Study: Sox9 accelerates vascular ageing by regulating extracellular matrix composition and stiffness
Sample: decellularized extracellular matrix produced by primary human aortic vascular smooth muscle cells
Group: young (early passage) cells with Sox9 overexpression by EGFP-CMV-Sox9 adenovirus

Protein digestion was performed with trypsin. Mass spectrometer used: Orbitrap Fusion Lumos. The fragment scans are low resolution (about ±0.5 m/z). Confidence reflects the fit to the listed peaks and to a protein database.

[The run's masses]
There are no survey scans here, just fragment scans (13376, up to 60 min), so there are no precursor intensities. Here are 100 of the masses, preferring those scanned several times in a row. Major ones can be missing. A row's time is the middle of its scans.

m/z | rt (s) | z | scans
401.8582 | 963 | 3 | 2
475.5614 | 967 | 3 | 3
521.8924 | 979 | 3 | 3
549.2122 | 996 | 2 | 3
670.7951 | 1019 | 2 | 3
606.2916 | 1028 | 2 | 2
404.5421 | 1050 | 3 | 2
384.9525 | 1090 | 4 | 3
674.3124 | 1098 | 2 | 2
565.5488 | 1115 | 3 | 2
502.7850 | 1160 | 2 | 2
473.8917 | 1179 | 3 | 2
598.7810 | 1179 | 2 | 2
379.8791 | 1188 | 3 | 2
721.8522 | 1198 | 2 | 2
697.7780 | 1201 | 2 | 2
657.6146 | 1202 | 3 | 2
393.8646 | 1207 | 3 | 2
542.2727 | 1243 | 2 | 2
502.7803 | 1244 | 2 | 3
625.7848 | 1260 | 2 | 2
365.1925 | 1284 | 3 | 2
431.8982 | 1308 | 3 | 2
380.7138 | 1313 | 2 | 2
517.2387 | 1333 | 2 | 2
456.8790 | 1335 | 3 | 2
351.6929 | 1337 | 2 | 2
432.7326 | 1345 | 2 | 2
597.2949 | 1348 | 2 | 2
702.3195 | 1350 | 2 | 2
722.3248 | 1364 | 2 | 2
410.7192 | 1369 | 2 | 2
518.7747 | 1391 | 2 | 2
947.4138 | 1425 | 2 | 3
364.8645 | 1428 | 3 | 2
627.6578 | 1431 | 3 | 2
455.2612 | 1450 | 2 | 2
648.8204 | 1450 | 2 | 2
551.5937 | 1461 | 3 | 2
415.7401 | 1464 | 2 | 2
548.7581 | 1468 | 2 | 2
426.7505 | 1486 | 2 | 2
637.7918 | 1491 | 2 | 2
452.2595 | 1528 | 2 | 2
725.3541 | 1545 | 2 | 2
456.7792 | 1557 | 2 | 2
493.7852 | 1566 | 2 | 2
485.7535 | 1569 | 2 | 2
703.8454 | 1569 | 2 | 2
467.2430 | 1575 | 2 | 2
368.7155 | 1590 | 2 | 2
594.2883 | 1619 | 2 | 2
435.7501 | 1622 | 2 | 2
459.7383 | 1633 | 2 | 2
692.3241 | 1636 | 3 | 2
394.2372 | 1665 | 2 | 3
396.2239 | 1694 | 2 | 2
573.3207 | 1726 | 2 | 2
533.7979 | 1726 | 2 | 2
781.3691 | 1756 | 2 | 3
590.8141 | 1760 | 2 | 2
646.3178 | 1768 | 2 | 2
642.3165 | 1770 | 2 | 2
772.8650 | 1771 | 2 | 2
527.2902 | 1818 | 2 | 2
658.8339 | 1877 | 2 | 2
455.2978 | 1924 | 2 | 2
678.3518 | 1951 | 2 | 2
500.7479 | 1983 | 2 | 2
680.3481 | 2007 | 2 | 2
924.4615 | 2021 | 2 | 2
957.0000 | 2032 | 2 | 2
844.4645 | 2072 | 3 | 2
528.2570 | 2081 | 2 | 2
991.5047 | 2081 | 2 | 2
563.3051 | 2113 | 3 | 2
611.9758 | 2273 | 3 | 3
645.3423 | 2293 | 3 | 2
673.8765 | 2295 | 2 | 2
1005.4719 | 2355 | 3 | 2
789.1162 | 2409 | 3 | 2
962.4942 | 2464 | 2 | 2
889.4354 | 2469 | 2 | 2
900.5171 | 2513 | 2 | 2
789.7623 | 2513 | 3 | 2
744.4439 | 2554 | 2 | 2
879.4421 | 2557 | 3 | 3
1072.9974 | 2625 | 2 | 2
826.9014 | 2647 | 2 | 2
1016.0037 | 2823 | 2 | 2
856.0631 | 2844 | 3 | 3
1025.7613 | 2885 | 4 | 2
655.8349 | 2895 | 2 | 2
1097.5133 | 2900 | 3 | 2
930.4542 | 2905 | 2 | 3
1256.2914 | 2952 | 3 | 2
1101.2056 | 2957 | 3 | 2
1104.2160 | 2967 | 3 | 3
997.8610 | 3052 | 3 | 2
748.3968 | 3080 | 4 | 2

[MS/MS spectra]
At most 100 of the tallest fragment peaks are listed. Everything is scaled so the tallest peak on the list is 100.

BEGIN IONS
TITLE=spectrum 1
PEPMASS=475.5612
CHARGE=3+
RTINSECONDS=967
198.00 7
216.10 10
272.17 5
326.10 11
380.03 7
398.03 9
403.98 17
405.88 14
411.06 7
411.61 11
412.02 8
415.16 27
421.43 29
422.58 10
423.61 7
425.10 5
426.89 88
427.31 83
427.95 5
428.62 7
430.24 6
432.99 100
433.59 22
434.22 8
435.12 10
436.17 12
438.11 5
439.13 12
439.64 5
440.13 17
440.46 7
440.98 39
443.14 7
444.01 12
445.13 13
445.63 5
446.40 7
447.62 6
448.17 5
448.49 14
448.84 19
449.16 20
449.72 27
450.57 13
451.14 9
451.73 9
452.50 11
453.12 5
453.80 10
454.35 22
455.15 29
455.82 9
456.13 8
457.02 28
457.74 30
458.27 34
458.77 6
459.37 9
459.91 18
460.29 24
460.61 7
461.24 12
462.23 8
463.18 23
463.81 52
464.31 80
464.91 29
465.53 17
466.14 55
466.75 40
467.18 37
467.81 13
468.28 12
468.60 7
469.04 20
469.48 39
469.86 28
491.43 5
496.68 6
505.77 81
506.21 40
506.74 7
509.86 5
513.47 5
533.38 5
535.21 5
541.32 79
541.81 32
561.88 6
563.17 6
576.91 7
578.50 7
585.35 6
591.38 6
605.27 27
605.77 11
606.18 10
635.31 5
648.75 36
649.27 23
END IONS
Ions assigned: {"272.17": "y2 +PR", "505.77": "y9++", "541.32": "y10++ +A", "605.27": "y11++ +Q", "648.75": "y12++ +S", "432.99": "y12+++", "216.10": "b3 +GAS", "415.16": "b5 +QA", "403.98": "y7++ or y11+++"}
Match: GASQAGM[+15.9949]TGYGRPR
Estimated probability: 0.95
Lower-ranked matches: nothing close

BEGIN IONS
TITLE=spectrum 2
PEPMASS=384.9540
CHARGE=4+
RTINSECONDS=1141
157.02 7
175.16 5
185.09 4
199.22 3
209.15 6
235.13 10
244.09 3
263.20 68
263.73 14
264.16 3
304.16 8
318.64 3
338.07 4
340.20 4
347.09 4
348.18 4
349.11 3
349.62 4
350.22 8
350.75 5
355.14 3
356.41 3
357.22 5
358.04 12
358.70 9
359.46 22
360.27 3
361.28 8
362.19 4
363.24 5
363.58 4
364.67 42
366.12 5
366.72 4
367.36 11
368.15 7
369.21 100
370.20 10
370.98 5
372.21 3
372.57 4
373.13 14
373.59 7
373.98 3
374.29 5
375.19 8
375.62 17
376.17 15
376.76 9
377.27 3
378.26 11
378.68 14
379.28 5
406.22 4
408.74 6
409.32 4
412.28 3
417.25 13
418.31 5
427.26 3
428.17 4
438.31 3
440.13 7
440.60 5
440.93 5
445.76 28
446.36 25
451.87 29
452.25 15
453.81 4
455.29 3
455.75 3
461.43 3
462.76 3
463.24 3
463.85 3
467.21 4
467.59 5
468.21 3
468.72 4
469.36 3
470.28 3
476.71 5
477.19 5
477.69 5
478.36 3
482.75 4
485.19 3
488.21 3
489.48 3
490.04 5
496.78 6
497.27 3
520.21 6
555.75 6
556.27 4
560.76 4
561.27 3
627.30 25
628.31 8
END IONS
Ions assigned: {"175.16": "y1 +R", "304.16": "y2 +E", "417.25": "y3 +L", "358.70": "y6++ +GLK", "485.19": "b4", "418.31": "y3 iso1"}
Match: HAEM[+15.9949]VHTGLKLER
Estimated probability: 0.90
Lower-ranked matches: nothing close

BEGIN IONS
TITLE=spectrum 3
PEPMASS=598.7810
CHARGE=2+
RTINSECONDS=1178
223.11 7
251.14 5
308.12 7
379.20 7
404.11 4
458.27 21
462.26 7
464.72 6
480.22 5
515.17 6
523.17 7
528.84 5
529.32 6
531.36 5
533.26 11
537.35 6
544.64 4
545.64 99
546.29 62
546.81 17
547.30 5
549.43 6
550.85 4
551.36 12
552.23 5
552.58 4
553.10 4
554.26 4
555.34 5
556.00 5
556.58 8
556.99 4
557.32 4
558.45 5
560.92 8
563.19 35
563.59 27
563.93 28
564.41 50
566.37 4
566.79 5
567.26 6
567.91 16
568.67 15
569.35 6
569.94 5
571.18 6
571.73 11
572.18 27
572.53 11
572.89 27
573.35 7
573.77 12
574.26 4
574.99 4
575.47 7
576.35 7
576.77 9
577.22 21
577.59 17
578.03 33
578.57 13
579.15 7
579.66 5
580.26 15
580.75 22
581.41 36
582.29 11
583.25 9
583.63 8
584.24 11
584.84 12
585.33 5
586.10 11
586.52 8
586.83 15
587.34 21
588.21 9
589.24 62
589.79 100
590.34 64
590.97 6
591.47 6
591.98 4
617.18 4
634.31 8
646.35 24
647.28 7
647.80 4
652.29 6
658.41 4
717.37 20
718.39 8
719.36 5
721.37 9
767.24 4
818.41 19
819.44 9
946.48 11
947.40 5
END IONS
Ions assigned: {"458.27": "y4", "646.35": "y6 +TS", "717.37": "y7 +A", "946.48": "y10 +GAT", "251.14": "b2 +SY", "308.12": "b3 +G", "379.20": "b4 +A", "480.22": "b5 +T", "551.36": "b6 +A", "652.29": "b7 +T", "462.26": "b5-H2O", "533.26": "b6-H2O", "634.31": "b7-H2O", "721.37": "b8-H2O", "223.11": "a2", "818.41": "y8 or b9-H2O", "589.79": "prec-H2O++", "552.23": "b6 iso1", "647.28": "y6 iso1", "718.39": "y7 iso1", "947.40": "y10 iso1"}
Match: SYGATATSPGER
Estimated probability: 0.99
Lower-ranked matches: nothing close

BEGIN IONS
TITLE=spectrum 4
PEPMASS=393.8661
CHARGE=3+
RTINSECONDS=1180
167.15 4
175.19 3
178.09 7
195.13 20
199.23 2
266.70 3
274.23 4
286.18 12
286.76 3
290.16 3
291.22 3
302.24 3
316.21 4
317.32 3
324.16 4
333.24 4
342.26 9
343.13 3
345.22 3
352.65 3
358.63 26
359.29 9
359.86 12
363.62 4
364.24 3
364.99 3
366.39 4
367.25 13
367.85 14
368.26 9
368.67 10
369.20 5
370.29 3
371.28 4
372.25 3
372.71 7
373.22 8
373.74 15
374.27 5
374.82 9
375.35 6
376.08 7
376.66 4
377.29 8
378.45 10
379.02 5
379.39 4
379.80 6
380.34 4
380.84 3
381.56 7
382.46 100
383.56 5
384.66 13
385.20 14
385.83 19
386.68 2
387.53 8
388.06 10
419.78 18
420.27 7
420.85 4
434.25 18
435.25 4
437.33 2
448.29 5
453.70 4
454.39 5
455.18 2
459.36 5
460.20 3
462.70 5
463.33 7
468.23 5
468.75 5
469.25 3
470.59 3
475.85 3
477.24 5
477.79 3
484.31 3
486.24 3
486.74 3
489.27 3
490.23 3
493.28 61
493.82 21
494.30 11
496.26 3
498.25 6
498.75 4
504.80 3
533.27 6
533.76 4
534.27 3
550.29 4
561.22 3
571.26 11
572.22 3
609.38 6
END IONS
Ions assigned: {"175.19": "y1 +R", "274.23": "y2 +V", "434.25": "y3 +C[+57.0215]", "571.26": "y4 +H", "286.18": "y4++", "419.78": "y7++ +GPI", "493.28": "y8++ +F", "195.13": "b2 +GH", "342.26": "b3 +F", "496.26": "b5 +GP", "609.38": "b6 +I", "373.74": "b7++ +H", "388.06": "prec-H2O+++", "435.25": "y3 iso1", "572.22": "y4 iso1"}
Match: GHFGPIHC[+57.0215]VR
Estimated probability: 0.99
Lower-ranked matches: nothing close

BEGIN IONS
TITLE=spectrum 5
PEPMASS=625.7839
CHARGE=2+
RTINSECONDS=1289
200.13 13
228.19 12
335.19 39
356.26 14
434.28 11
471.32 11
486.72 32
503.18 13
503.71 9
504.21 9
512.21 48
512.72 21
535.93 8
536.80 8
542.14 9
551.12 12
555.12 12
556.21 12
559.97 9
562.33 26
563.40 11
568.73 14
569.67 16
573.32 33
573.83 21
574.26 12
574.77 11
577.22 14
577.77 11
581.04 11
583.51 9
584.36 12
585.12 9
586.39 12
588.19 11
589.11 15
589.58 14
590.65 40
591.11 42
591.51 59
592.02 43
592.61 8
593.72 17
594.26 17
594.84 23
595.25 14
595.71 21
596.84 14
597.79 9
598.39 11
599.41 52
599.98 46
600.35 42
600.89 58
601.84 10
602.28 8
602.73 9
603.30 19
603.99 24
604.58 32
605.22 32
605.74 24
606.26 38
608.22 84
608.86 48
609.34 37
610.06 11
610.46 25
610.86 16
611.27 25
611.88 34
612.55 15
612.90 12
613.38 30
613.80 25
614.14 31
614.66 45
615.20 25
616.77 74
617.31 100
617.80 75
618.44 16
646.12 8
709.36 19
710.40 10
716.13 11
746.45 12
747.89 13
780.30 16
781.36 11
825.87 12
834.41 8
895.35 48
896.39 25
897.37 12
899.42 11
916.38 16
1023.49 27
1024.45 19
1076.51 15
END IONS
Ions assigned: {"335.19": "y2 +C[+57.0215]R", "434.28": "y3 +V", "562.33": "y4 +Q", "709.36": "y5 +M[+15.9949]", "780.30": "y6 +A", "895.35": "y7 +D", "1023.49": "y8 +Q", "512.21": "y8++", "228.19": "b2 +NL", "356.26": "b3 +Q", "471.32": "b4 +D", "542.14": "b5 +A", "916.38": "b8 +M[+15.9949]QV", "1076.51": "b9 +C[+57.0215]", "899.42": "b8-NH3", "200.13": "a2", "616.77": "prec-H2O++", "563.40": "y4 iso1", "710.40": "y5 iso1", "896.39": "y7 iso1", "1024.45": "y8 iso1"}
Match: NLQDAM[+15.9949]QVC[+57.0215]R
Estimated probability: 0.99
Lower-ranked matches: nothing close

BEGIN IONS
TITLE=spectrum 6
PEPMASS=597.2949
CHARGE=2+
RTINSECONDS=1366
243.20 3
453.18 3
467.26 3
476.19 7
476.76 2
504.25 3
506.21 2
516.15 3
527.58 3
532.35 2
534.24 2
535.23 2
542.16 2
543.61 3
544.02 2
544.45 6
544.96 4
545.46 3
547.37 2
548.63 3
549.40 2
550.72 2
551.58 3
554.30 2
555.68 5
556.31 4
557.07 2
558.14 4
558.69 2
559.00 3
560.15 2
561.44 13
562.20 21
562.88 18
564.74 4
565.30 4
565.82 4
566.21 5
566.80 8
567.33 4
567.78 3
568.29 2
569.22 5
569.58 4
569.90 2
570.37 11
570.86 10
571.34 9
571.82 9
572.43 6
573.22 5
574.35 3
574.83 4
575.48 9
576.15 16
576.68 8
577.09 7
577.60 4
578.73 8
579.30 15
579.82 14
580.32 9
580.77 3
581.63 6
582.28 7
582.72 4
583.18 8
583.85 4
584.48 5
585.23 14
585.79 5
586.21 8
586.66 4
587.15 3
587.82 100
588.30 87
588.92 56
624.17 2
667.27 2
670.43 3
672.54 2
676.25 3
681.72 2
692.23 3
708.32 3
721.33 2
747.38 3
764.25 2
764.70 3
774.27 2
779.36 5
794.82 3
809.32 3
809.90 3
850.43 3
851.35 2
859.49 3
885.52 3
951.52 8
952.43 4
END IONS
Ions assigned: {"561.44": "y5", "708.32": "y6 +M[+15.9949]", "779.36": "y7 +A", "850.43": "y8 +A", "951.52": "y9 +T", "243.20": "b2 +IE", "587.82": "prec-H2O++", "851.35": "y8 iso1", "952.43": "y9 iso1"}
Match: IETAAM[+15.9949]DGTLR
Estimated probability: 0.98
Lower-ranked matches: nothing close

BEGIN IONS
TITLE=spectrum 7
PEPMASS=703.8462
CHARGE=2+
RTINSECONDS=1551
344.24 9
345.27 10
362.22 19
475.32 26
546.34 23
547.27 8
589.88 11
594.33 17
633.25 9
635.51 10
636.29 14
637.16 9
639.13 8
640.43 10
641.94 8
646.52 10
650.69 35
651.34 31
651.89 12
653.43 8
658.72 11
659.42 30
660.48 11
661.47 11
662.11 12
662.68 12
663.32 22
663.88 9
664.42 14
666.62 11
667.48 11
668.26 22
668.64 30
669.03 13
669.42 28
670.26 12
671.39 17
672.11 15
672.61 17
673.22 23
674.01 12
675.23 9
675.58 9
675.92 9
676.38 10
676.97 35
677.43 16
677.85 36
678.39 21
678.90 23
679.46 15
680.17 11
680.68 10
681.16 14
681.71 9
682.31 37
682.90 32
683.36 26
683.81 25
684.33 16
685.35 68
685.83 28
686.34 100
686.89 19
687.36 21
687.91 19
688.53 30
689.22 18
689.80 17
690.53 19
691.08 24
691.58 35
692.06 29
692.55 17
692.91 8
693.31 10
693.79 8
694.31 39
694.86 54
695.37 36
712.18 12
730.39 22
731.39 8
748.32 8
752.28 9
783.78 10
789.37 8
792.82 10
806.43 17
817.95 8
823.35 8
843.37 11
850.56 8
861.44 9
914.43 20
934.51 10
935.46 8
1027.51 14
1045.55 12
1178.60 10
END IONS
Ions assigned: {"362.22": "y3 +QSK", "475.32": "y4 +I", "546.34": "y5 +A", "659.42": "y6 +L", "806.43": "y7 +M[+15.9949]", "934.51": "y8 +Q", "1178.60": "y10 +DE", "344.24": "b3 +EVD", "748.32": "b6 +EQM[+15.9949]", "861.44": "b7 +L", "1045.55": "b9 +AI", "843.37": "b7-H2O", "914.43": "b8-H2O", "1027.51": "b9-H2O", "694.86": "prec-H2O++", "547.27": "y5 iso1", "660.48": "y6 iso1"}
Match: EVDEQM[+15.9949]LAIQSK
Estimated probability: 0.99
Lower-ranked matches: nothing close

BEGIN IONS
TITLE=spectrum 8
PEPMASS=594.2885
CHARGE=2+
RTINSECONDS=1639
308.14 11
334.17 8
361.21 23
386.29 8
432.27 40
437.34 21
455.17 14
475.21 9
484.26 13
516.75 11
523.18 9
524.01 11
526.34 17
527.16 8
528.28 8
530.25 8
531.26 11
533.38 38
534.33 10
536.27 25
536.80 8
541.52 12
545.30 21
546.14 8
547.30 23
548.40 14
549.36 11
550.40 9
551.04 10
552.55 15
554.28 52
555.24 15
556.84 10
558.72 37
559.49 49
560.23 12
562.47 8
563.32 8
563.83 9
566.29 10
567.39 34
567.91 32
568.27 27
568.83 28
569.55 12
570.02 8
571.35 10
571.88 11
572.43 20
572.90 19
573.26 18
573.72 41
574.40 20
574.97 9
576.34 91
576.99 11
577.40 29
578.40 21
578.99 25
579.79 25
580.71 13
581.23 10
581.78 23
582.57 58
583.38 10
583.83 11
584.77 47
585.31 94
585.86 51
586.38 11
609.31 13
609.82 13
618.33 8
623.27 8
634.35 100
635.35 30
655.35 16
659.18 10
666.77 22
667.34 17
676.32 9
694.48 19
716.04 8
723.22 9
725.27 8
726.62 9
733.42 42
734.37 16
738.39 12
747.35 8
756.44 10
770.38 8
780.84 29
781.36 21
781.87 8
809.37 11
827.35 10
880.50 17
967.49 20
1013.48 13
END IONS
Ions assigned: {"361.21": "y2 +E[+57.0215]R", "432.27": "y3 +A", "533.38": "y4 +T", "634.35": "y5 +T", "733.42": "y6 +V", "880.50": "y7 +F", "967.49": "y8 +S", "308.14": "b3 +GYS", "455.17": "b4 +F", "554.28": "b5 +V", "655.35": "b6 +T", "756.44": "b7 +T", "827.35": "b8 +A", "1013.48": "b9 +E[+57.0215]", "536.27": "b5-H2O", "738.39": "b7-H2O", "809.37": "b8-H2O", "585.31": "prec-H2O++", "534.33": "y4 iso1", "555.24": "b5 iso1", "635.35": "y5 iso1", "734.37": "y6 iso1"}
Match: GYSFVTTAE[+57.0215]R
Estimated probability: 0.90
Lower-ranked matches: nothing close

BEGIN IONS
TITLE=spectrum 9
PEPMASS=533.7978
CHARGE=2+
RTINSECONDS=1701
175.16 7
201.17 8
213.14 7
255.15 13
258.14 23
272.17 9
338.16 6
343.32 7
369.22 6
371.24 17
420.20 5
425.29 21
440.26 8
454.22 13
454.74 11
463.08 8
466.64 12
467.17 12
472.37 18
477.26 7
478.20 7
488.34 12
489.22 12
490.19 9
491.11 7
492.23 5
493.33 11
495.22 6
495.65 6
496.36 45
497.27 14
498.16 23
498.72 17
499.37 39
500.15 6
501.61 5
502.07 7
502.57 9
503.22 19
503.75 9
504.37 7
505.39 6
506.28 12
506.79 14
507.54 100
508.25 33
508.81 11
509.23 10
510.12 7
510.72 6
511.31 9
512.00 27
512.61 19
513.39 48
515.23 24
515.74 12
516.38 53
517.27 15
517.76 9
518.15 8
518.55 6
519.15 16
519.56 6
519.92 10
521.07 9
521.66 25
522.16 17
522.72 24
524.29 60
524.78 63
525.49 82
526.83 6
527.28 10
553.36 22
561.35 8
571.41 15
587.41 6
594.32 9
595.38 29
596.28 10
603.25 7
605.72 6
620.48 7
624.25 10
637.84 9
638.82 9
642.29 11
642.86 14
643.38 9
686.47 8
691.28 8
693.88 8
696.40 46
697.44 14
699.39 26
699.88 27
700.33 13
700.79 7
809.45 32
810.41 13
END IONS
Ions assigned: {"175.16": "y1 +R", "338.16": "y2 +Y", "425.29": "y3 +S", "496.36": "y4 +A", "595.38": "y5 +V", "696.40": "y6 +T", "809.45": "y7 +L", "258.14": "b3 +TGV", "371.24": "b4 +L", "472.37": "b5 +T", "571.41": "b6 +V", "553.36": "b6-H2O", "343.32": "a4", "524.78": "prec-H2O++", "497.27": "y4 iso1", "596.28": "y5 iso1", "697.44": "y6 iso1", "810.41": "y7 iso1"}
Match: TGVLTVASYR
Estimated probability: 0.99
Lower-ranked matches: nothing close

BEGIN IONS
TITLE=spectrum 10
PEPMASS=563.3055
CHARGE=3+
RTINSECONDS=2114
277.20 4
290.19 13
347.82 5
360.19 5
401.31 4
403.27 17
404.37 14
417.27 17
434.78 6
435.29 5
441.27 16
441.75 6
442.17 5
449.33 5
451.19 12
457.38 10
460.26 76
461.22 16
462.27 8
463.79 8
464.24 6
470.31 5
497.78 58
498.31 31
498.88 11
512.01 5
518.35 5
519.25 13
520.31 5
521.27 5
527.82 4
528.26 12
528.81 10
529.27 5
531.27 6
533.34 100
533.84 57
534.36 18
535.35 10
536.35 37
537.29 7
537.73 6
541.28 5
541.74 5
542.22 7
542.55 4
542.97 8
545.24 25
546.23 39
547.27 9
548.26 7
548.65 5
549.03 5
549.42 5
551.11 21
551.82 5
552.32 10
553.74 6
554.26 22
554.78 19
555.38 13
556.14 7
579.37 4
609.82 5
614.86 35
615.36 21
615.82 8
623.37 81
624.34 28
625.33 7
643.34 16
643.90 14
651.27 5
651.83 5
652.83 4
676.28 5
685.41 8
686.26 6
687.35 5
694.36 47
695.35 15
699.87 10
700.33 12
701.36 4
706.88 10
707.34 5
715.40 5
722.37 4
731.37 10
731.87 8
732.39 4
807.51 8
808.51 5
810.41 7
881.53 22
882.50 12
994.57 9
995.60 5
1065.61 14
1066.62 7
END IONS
Ions assigned: {"290.19": "y2 +DR", "403.27": "y3 +L", "460.26": "y4 +G", "623.37": "y5 +Y", "694.36": "y6 +A", "807.51": "y7 +I", "609.82": "y12++", "731.37": "y14++ +NE", "470.31": "b4", "810.41": "b8", "881.53": "b9 +A", "441.27": "b9++", "994.57": "b10 +I", "497.78": "b10++", "1065.61": "b11 +A", "533.34": "b11++", "614.86": "b12++ +Y", "643.34": "b13++ +G", "699.87": "b14++ +L", "461.22": "y4 iso1", "624.34": "y5 iso1", "695.35": "y6 iso1", "808.51": "y7 iso1", "882.50": "b9 iso1", "995.60": "b10 iso1", "1066.62": "b11 iso1"}
Match: IINEPTAAAIAYGLDR
Estimated probability: 0.99
Lower-ranked matches: nothing close

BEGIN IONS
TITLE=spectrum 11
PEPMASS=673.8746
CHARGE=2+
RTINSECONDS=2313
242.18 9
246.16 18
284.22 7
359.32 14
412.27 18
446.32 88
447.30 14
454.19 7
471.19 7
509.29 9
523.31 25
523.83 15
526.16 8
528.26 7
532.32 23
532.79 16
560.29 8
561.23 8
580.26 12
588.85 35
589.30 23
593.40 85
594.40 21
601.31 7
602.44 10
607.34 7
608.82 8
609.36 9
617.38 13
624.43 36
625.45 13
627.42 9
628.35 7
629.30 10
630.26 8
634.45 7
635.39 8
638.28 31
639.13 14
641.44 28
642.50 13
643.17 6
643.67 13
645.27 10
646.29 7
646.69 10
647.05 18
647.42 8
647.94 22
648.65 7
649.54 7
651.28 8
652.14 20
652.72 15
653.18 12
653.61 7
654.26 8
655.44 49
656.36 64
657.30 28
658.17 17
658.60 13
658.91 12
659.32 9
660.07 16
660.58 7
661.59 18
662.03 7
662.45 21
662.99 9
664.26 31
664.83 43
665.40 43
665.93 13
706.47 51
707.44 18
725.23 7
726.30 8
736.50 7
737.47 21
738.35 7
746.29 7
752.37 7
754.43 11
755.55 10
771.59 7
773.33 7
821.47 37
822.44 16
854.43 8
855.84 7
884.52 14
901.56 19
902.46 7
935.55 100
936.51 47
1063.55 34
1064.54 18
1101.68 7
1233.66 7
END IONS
Ions assigned: {"246.16": "y2 +AR", "359.32": "y3 +L", "446.32": "y4 +S", "593.40": "y5 +F", "706.47": "y6 +L", "821.47": "y7 +D", "935.55": "y8 +N", "1063.55": "y9 +Q", "532.32": "y9++", "588.85": "y10++ +L", "1233.66": "y11 +G", "617.38": "y11++", "284.22": "b3 +LGL", "412.27": "b4 +Q", "641.44": "b6 +ND", "754.43": "b7 +L", "901.56": "b8 +F", "1101.68": "b10 +SL", "509.29": "b5-NH3", "736.50": "b7-H2O", "737.47": "b7-NH3", "884.52": "b8-NH3", "664.83": "prec-H2O++", "447.30": "y4 iso1", "594.40": "y5 iso1", "642.50": "b6 iso1", "707.44": "y6 iso1", "738.35": "b7-NH3 iso1", "822.44": "y7 iso1", "902.46": "b8 iso1", "936.51": "y8 iso1", "1064.54": "y9 iso1"}
Match: LGLQNDLFSLAR
Estimated probability: 0.99
Lower-ranked matches: nothing close

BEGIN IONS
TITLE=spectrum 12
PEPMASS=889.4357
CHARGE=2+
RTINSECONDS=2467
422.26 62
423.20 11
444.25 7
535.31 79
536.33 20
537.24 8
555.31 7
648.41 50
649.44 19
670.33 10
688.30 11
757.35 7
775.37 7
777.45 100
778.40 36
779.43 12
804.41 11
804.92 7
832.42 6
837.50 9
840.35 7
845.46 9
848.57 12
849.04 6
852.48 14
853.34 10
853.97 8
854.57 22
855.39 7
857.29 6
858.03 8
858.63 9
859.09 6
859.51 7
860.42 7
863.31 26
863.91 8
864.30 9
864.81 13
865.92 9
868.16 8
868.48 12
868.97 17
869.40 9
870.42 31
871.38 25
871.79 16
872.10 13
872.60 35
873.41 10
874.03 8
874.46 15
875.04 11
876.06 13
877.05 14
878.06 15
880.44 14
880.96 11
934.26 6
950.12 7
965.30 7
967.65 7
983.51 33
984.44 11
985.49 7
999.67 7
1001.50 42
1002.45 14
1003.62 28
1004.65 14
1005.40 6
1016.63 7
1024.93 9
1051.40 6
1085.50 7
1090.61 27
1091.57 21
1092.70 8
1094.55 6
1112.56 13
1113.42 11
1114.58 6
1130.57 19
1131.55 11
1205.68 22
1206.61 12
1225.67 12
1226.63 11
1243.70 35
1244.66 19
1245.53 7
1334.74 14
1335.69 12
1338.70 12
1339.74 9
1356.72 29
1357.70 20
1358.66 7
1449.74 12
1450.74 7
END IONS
Ions assigned: {"422.26": "y3 +C[+57.0215]SR", "535.31": "y4 +I", "648.41": "y5 +I", "777.45": "y6 +E", "1003.62": "y8 +LI", "1090.61": "y9 +S", "1205.68": "y10 +D", "1334.74": "y11 +E", "1449.74": "y12 +D", "804.41": "y14++ +GT", "444.25": "b5", "688.30": "b7 +ED", "775.37": "b8 +S", "1001.50": "b10 +LI", "1130.57": "b11 +E", "1243.70": "b12 +I", "1356.72": "b13 +I", "555.31": "b6-H2O", "670.33": "b7-H2O", "757.35": "b8-H2O", "870.42": "b9-H2O", "983.51": "b10-H2O", "1112.56": "b11-H2O", "1225.67": "b12-H2O", "1338.70": "b13-H2O", "860.42": "a9", "880.44": "prec-H2O++", "423.20": "y3 iso1", "536.33": "y4 iso1", "649.44": "y5 iso1", "778.40": "y6 iso1", "984.44": "b10-H2O iso1", "1002.45": "b10 iso1", "1004.65": "y8 iso1", "1091.57": "y9 iso1", "1113.42": "b11-H2O iso1", "1131.55": "b11 iso1", "1206.61": "y10 iso1", "1226.63": "b12-H2O iso1", "1244.66": "b12 iso1", "1335.69": "y11 iso1", "1339.74": "b13-H2O iso1", "1357.70": "b13 iso1", "1450.74": "y12 iso1"}
Match: GLGTDEDSLIEIIC[+57.0215]SR
Estimated probability: 0.99
Lower-ranked matches: nothing close

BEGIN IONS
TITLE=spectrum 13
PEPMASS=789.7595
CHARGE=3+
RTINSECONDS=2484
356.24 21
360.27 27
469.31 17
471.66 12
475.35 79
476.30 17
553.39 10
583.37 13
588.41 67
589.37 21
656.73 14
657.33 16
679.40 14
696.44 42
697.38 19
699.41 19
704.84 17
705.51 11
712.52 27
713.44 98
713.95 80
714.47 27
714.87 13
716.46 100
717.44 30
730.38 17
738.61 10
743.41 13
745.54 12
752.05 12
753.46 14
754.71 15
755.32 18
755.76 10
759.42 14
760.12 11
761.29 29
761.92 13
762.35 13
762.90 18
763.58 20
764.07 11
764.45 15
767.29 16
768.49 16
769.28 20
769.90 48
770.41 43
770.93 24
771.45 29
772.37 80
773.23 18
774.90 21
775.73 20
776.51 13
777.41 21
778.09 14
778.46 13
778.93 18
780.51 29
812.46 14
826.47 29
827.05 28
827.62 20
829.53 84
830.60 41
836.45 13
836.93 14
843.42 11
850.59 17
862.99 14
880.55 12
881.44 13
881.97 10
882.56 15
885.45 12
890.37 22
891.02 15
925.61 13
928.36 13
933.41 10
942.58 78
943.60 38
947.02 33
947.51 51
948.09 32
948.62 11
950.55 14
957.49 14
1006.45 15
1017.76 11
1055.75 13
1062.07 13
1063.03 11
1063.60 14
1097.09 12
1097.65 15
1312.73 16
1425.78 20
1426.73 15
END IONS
Ions assigned: {"360.27": "y3 +NAR", "475.35": "y4 +D", "588.41": "y5 +I", "716.46": "y6 +Q", "829.53": "y7 +L", "942.58": "y8 +L", "1055.75": "y9 +I", "836.45": "y15++", "356.24": "b3 +NQI", "469.31": "b4 +L", "583.37": "b5 +N", "696.44": "b6 +L", "1312.73": "b12", "1425.78": "b13 +I", "713.44": "b13++", "769.90": "b14++ +L", "826.47": "b15++ +L", "947.51": "b17++ +QI", "1097.09": "b20++ +DNA", "699.41": "y6-NH3", "812.46": "y7-NH3", "925.61": "y8-NH3", "679.40": "b6-NH3", "780.51": "b7-NH3", "880.55": "b8-H2O", "476.30": "y4 iso1", "589.37": "y5 iso1", "697.38": "b6 iso1", "717.44": "y6 iso1", "830.60": "y7 iso1", "943.60": "y8 iso1", "1426.73": "b13 iso1"}
Match: NQILNLTTDNANILLQIDNAR
Estimated probability: 0.99
Lower-ranked matches: nothing close

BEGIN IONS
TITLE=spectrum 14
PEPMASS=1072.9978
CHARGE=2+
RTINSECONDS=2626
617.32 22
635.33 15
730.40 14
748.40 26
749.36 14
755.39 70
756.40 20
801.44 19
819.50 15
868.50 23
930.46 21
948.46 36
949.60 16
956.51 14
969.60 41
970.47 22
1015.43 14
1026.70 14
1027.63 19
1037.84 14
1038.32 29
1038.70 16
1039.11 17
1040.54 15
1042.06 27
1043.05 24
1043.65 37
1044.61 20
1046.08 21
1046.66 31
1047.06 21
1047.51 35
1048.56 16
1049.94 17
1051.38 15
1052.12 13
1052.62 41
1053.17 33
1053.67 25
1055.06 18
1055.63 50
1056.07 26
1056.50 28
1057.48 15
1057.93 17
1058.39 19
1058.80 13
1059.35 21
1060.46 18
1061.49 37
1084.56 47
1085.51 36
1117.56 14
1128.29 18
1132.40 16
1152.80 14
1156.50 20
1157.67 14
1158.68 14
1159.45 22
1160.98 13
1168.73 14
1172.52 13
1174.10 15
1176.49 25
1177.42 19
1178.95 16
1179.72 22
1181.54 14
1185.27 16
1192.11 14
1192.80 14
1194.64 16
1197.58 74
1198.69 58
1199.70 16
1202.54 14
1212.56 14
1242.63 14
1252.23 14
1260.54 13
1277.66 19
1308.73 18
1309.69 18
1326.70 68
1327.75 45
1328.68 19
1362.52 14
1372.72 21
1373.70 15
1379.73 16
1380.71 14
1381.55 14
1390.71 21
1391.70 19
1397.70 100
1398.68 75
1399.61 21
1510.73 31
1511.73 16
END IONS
Ions assigned: {"755.39": "y6", "868.50": "y7 +L", "969.60": "y8 +T", "1084.56": "y9 +D", "1197.58": "y10 +L", "1326.70": "y11 +E", "1397.70": "y12 +A", "1510.73": "y13 +I", "635.33": "b6", "748.40": "b7 +I", "819.50": "b8 +A", "948.46": "b9 +E", "1061.49": "b10 +L", "1176.49": "b11 +D", "1277.66": "b12 +T", "1390.71": "b13 +L", "617.32": "b6-H2O", "730.40": "b7-H2O", "801.44": "b8-H2O", "930.46": "b9-H2O", "1372.72": "b13-H2O", "749.36": "b7 iso1", "756.40": "y6 iso1", "949.60": "b9 iso1", "970.47": "y8 iso1", "1085.51": "y9 iso1", "1177.42": "b11 iso1", "1198.69": "y10 iso1", "1327.75": "y11 iso1", "1373.70": "b13-H2O iso1", "1391.70": "b13 iso1", "1398.68": "y12 iso1", "1511.73": "y13 iso1"}
Match: TAFDEAIAELDTLNEDSYK
Estimated probability: 0.90
Lower-ranked matches: nothing close

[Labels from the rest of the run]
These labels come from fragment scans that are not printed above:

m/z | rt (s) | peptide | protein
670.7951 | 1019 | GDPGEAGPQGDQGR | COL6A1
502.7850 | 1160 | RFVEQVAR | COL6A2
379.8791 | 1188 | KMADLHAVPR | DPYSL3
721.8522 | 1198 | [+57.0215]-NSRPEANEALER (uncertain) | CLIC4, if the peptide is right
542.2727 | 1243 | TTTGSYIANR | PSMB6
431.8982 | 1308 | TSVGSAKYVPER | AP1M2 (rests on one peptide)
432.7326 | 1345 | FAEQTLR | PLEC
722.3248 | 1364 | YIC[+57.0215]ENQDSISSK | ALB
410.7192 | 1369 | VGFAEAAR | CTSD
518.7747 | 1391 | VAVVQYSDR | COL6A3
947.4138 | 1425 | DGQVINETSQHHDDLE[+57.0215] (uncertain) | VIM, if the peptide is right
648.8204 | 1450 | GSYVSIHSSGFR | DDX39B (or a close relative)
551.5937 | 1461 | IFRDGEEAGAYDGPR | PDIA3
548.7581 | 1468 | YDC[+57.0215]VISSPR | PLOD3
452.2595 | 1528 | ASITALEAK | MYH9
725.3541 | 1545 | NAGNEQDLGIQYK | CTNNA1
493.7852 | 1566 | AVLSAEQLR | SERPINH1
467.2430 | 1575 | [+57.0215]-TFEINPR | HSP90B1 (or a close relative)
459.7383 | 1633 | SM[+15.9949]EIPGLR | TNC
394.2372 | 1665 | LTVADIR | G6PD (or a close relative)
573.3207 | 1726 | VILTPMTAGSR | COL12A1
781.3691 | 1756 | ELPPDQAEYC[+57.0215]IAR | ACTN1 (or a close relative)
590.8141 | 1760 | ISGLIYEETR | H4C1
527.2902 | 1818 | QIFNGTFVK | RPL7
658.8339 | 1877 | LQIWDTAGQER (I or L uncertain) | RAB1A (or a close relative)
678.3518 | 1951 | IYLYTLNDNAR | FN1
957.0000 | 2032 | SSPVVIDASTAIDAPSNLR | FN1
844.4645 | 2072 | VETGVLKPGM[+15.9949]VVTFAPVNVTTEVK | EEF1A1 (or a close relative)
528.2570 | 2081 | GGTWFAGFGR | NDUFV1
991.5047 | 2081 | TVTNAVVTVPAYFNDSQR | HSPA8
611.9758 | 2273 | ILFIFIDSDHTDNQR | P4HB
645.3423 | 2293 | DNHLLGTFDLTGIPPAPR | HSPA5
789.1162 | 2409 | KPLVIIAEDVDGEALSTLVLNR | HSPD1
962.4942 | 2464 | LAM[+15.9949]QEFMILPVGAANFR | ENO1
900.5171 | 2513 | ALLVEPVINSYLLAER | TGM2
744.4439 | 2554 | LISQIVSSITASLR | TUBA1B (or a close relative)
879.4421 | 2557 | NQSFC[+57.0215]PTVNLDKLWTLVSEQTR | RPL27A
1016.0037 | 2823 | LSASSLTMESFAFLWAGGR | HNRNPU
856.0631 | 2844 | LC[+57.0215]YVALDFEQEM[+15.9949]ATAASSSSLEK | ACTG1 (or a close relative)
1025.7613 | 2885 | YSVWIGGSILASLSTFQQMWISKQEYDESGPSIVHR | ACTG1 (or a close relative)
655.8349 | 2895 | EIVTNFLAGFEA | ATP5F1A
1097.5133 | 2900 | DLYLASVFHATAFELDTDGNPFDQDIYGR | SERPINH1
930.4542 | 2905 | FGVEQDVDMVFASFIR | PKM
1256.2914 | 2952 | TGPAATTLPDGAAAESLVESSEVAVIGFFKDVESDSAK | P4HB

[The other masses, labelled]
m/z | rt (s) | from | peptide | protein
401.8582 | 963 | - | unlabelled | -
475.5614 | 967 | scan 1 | GASQAGM[+15.9949]TGYGRPR | TAGLN
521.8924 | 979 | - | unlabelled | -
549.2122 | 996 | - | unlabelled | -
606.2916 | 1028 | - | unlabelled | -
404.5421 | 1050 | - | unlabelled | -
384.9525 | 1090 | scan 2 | HAEM[+15.9949]VHTGLKLER | CAP1
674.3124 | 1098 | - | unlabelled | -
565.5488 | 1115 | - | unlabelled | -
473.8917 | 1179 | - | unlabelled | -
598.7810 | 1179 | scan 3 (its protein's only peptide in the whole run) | SYGATATSPGER | SLC35B2 (rests on one peptide)
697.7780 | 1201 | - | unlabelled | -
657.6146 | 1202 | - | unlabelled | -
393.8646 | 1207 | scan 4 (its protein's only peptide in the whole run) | GHFGPIHC[+57.0215]VR | STRAP (rests on one peptide)
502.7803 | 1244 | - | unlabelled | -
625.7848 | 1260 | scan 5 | NLQDAM[+15.9949]QVC[+57.0215]R | CCT3
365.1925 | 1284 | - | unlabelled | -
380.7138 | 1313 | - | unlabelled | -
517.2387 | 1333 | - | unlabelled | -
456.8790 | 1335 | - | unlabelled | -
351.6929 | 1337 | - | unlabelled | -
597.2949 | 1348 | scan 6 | IETAAM[+15.9949]DGTLR | LRP1
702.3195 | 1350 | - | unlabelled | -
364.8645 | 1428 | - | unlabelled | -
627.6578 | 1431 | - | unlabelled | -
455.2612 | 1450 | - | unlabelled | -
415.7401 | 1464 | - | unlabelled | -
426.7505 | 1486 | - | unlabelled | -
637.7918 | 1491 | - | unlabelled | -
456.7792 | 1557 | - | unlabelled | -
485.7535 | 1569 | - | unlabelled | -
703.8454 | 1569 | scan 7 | EVDEQM[+15.9949]LAIQSK | TUBB3 (or a close relative)
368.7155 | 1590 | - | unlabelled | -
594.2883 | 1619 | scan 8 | GYSFVTTAE[+57.0215]R | ACTA2 (or a close relative)
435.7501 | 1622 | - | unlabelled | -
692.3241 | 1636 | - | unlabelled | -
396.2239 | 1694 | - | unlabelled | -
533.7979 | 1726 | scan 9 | TGVLTVASYR | P4HA2
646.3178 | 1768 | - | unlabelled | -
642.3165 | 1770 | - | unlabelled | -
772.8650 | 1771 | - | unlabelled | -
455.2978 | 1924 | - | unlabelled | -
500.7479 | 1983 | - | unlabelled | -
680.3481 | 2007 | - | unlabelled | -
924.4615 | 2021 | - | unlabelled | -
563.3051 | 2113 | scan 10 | IINEPTAAAIAYGLDR | HSPA1A (or a close relative)
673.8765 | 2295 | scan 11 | LGLQNDLFSLAR | NPEPPS
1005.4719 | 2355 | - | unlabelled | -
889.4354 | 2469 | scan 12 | GLGTDEDSLIEIIC[+57.0215]SR | ANXA2 (or a close relative)
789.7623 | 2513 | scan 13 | NQILNLTTDNANILLQIDNAR | KRT10 (or a close relative), a contaminant
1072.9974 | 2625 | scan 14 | TAFDEAIAELDTLNEDSYK | YWHAQ
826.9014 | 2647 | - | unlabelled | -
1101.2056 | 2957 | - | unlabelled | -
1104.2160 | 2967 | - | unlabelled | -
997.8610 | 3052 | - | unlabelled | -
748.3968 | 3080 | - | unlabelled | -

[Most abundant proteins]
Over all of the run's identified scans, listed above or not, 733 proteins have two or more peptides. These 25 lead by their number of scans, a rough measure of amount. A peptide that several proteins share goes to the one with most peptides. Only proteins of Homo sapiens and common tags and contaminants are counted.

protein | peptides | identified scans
Filamin-A (FLNA, P21333) | 117 | 174
Myosin-9 (MYH9, P35579) | 102 | 156
Actin, cytoplasmic 2 (ACTG1, P63261) | 35 | 140
Fibronectin (FN1, P02751) | 82 | 131
Collagen alpha-1(XII) chain (COL12A1, Q99715) | 97 | 123
Vimentin (VIM, P08670) | 52 | 118
Collagen alpha-3(VI) chain (COL6A3, P12111) | 85 | 109
Plectin (PLEC, Q15149) | 89 | 96
Alpha-actinin-1 (ACTN1, P12814) | 55 | 93
Tenascin (TNC, P24821) | 59 | 76
Talin-1 (TLN1, Q9Y490) | 64 | 75
Filamin-C (FLNC, Q14315) | 61 | 68
Thrombospondin-1 (THBS1, P07996) | 41 | 65
Tubulin beta chain (TUBB, P07437) | 28 | 56
Alpha-actinin-4 (ACTN4, O43707) | 34 | 54
Spectrin alpha chain, non-erythrocytic 1 (SPTAN1, Q13813) | 46 | 52
Endoplasmic reticulum chaperone BiP (HSPA5, P11021) | 35 | 52
Cytoskeleton-associated protein 4 (CKAP4, Q07065) | 33 | 52
Serpin H1 (SERPINH1, P50454) | 26 | 50
Tubulin alpha-1A chain (TUBA1A, Q71U36) (or a close relative) | 24 | 50
Prelamin-A/C (LMNA, P02545) | 36 | 48
Annexin A6 (ANXA6, P08133) | 36 | 48
Ribosome-binding protein 1 (RRBP1, Q9P2E9) | 37 | 47
Endoplasmin (HSP90B1, P14625) | 30 | 47
Clathrin heavy chain 1 (CLTC, Q00610) | 40 | 46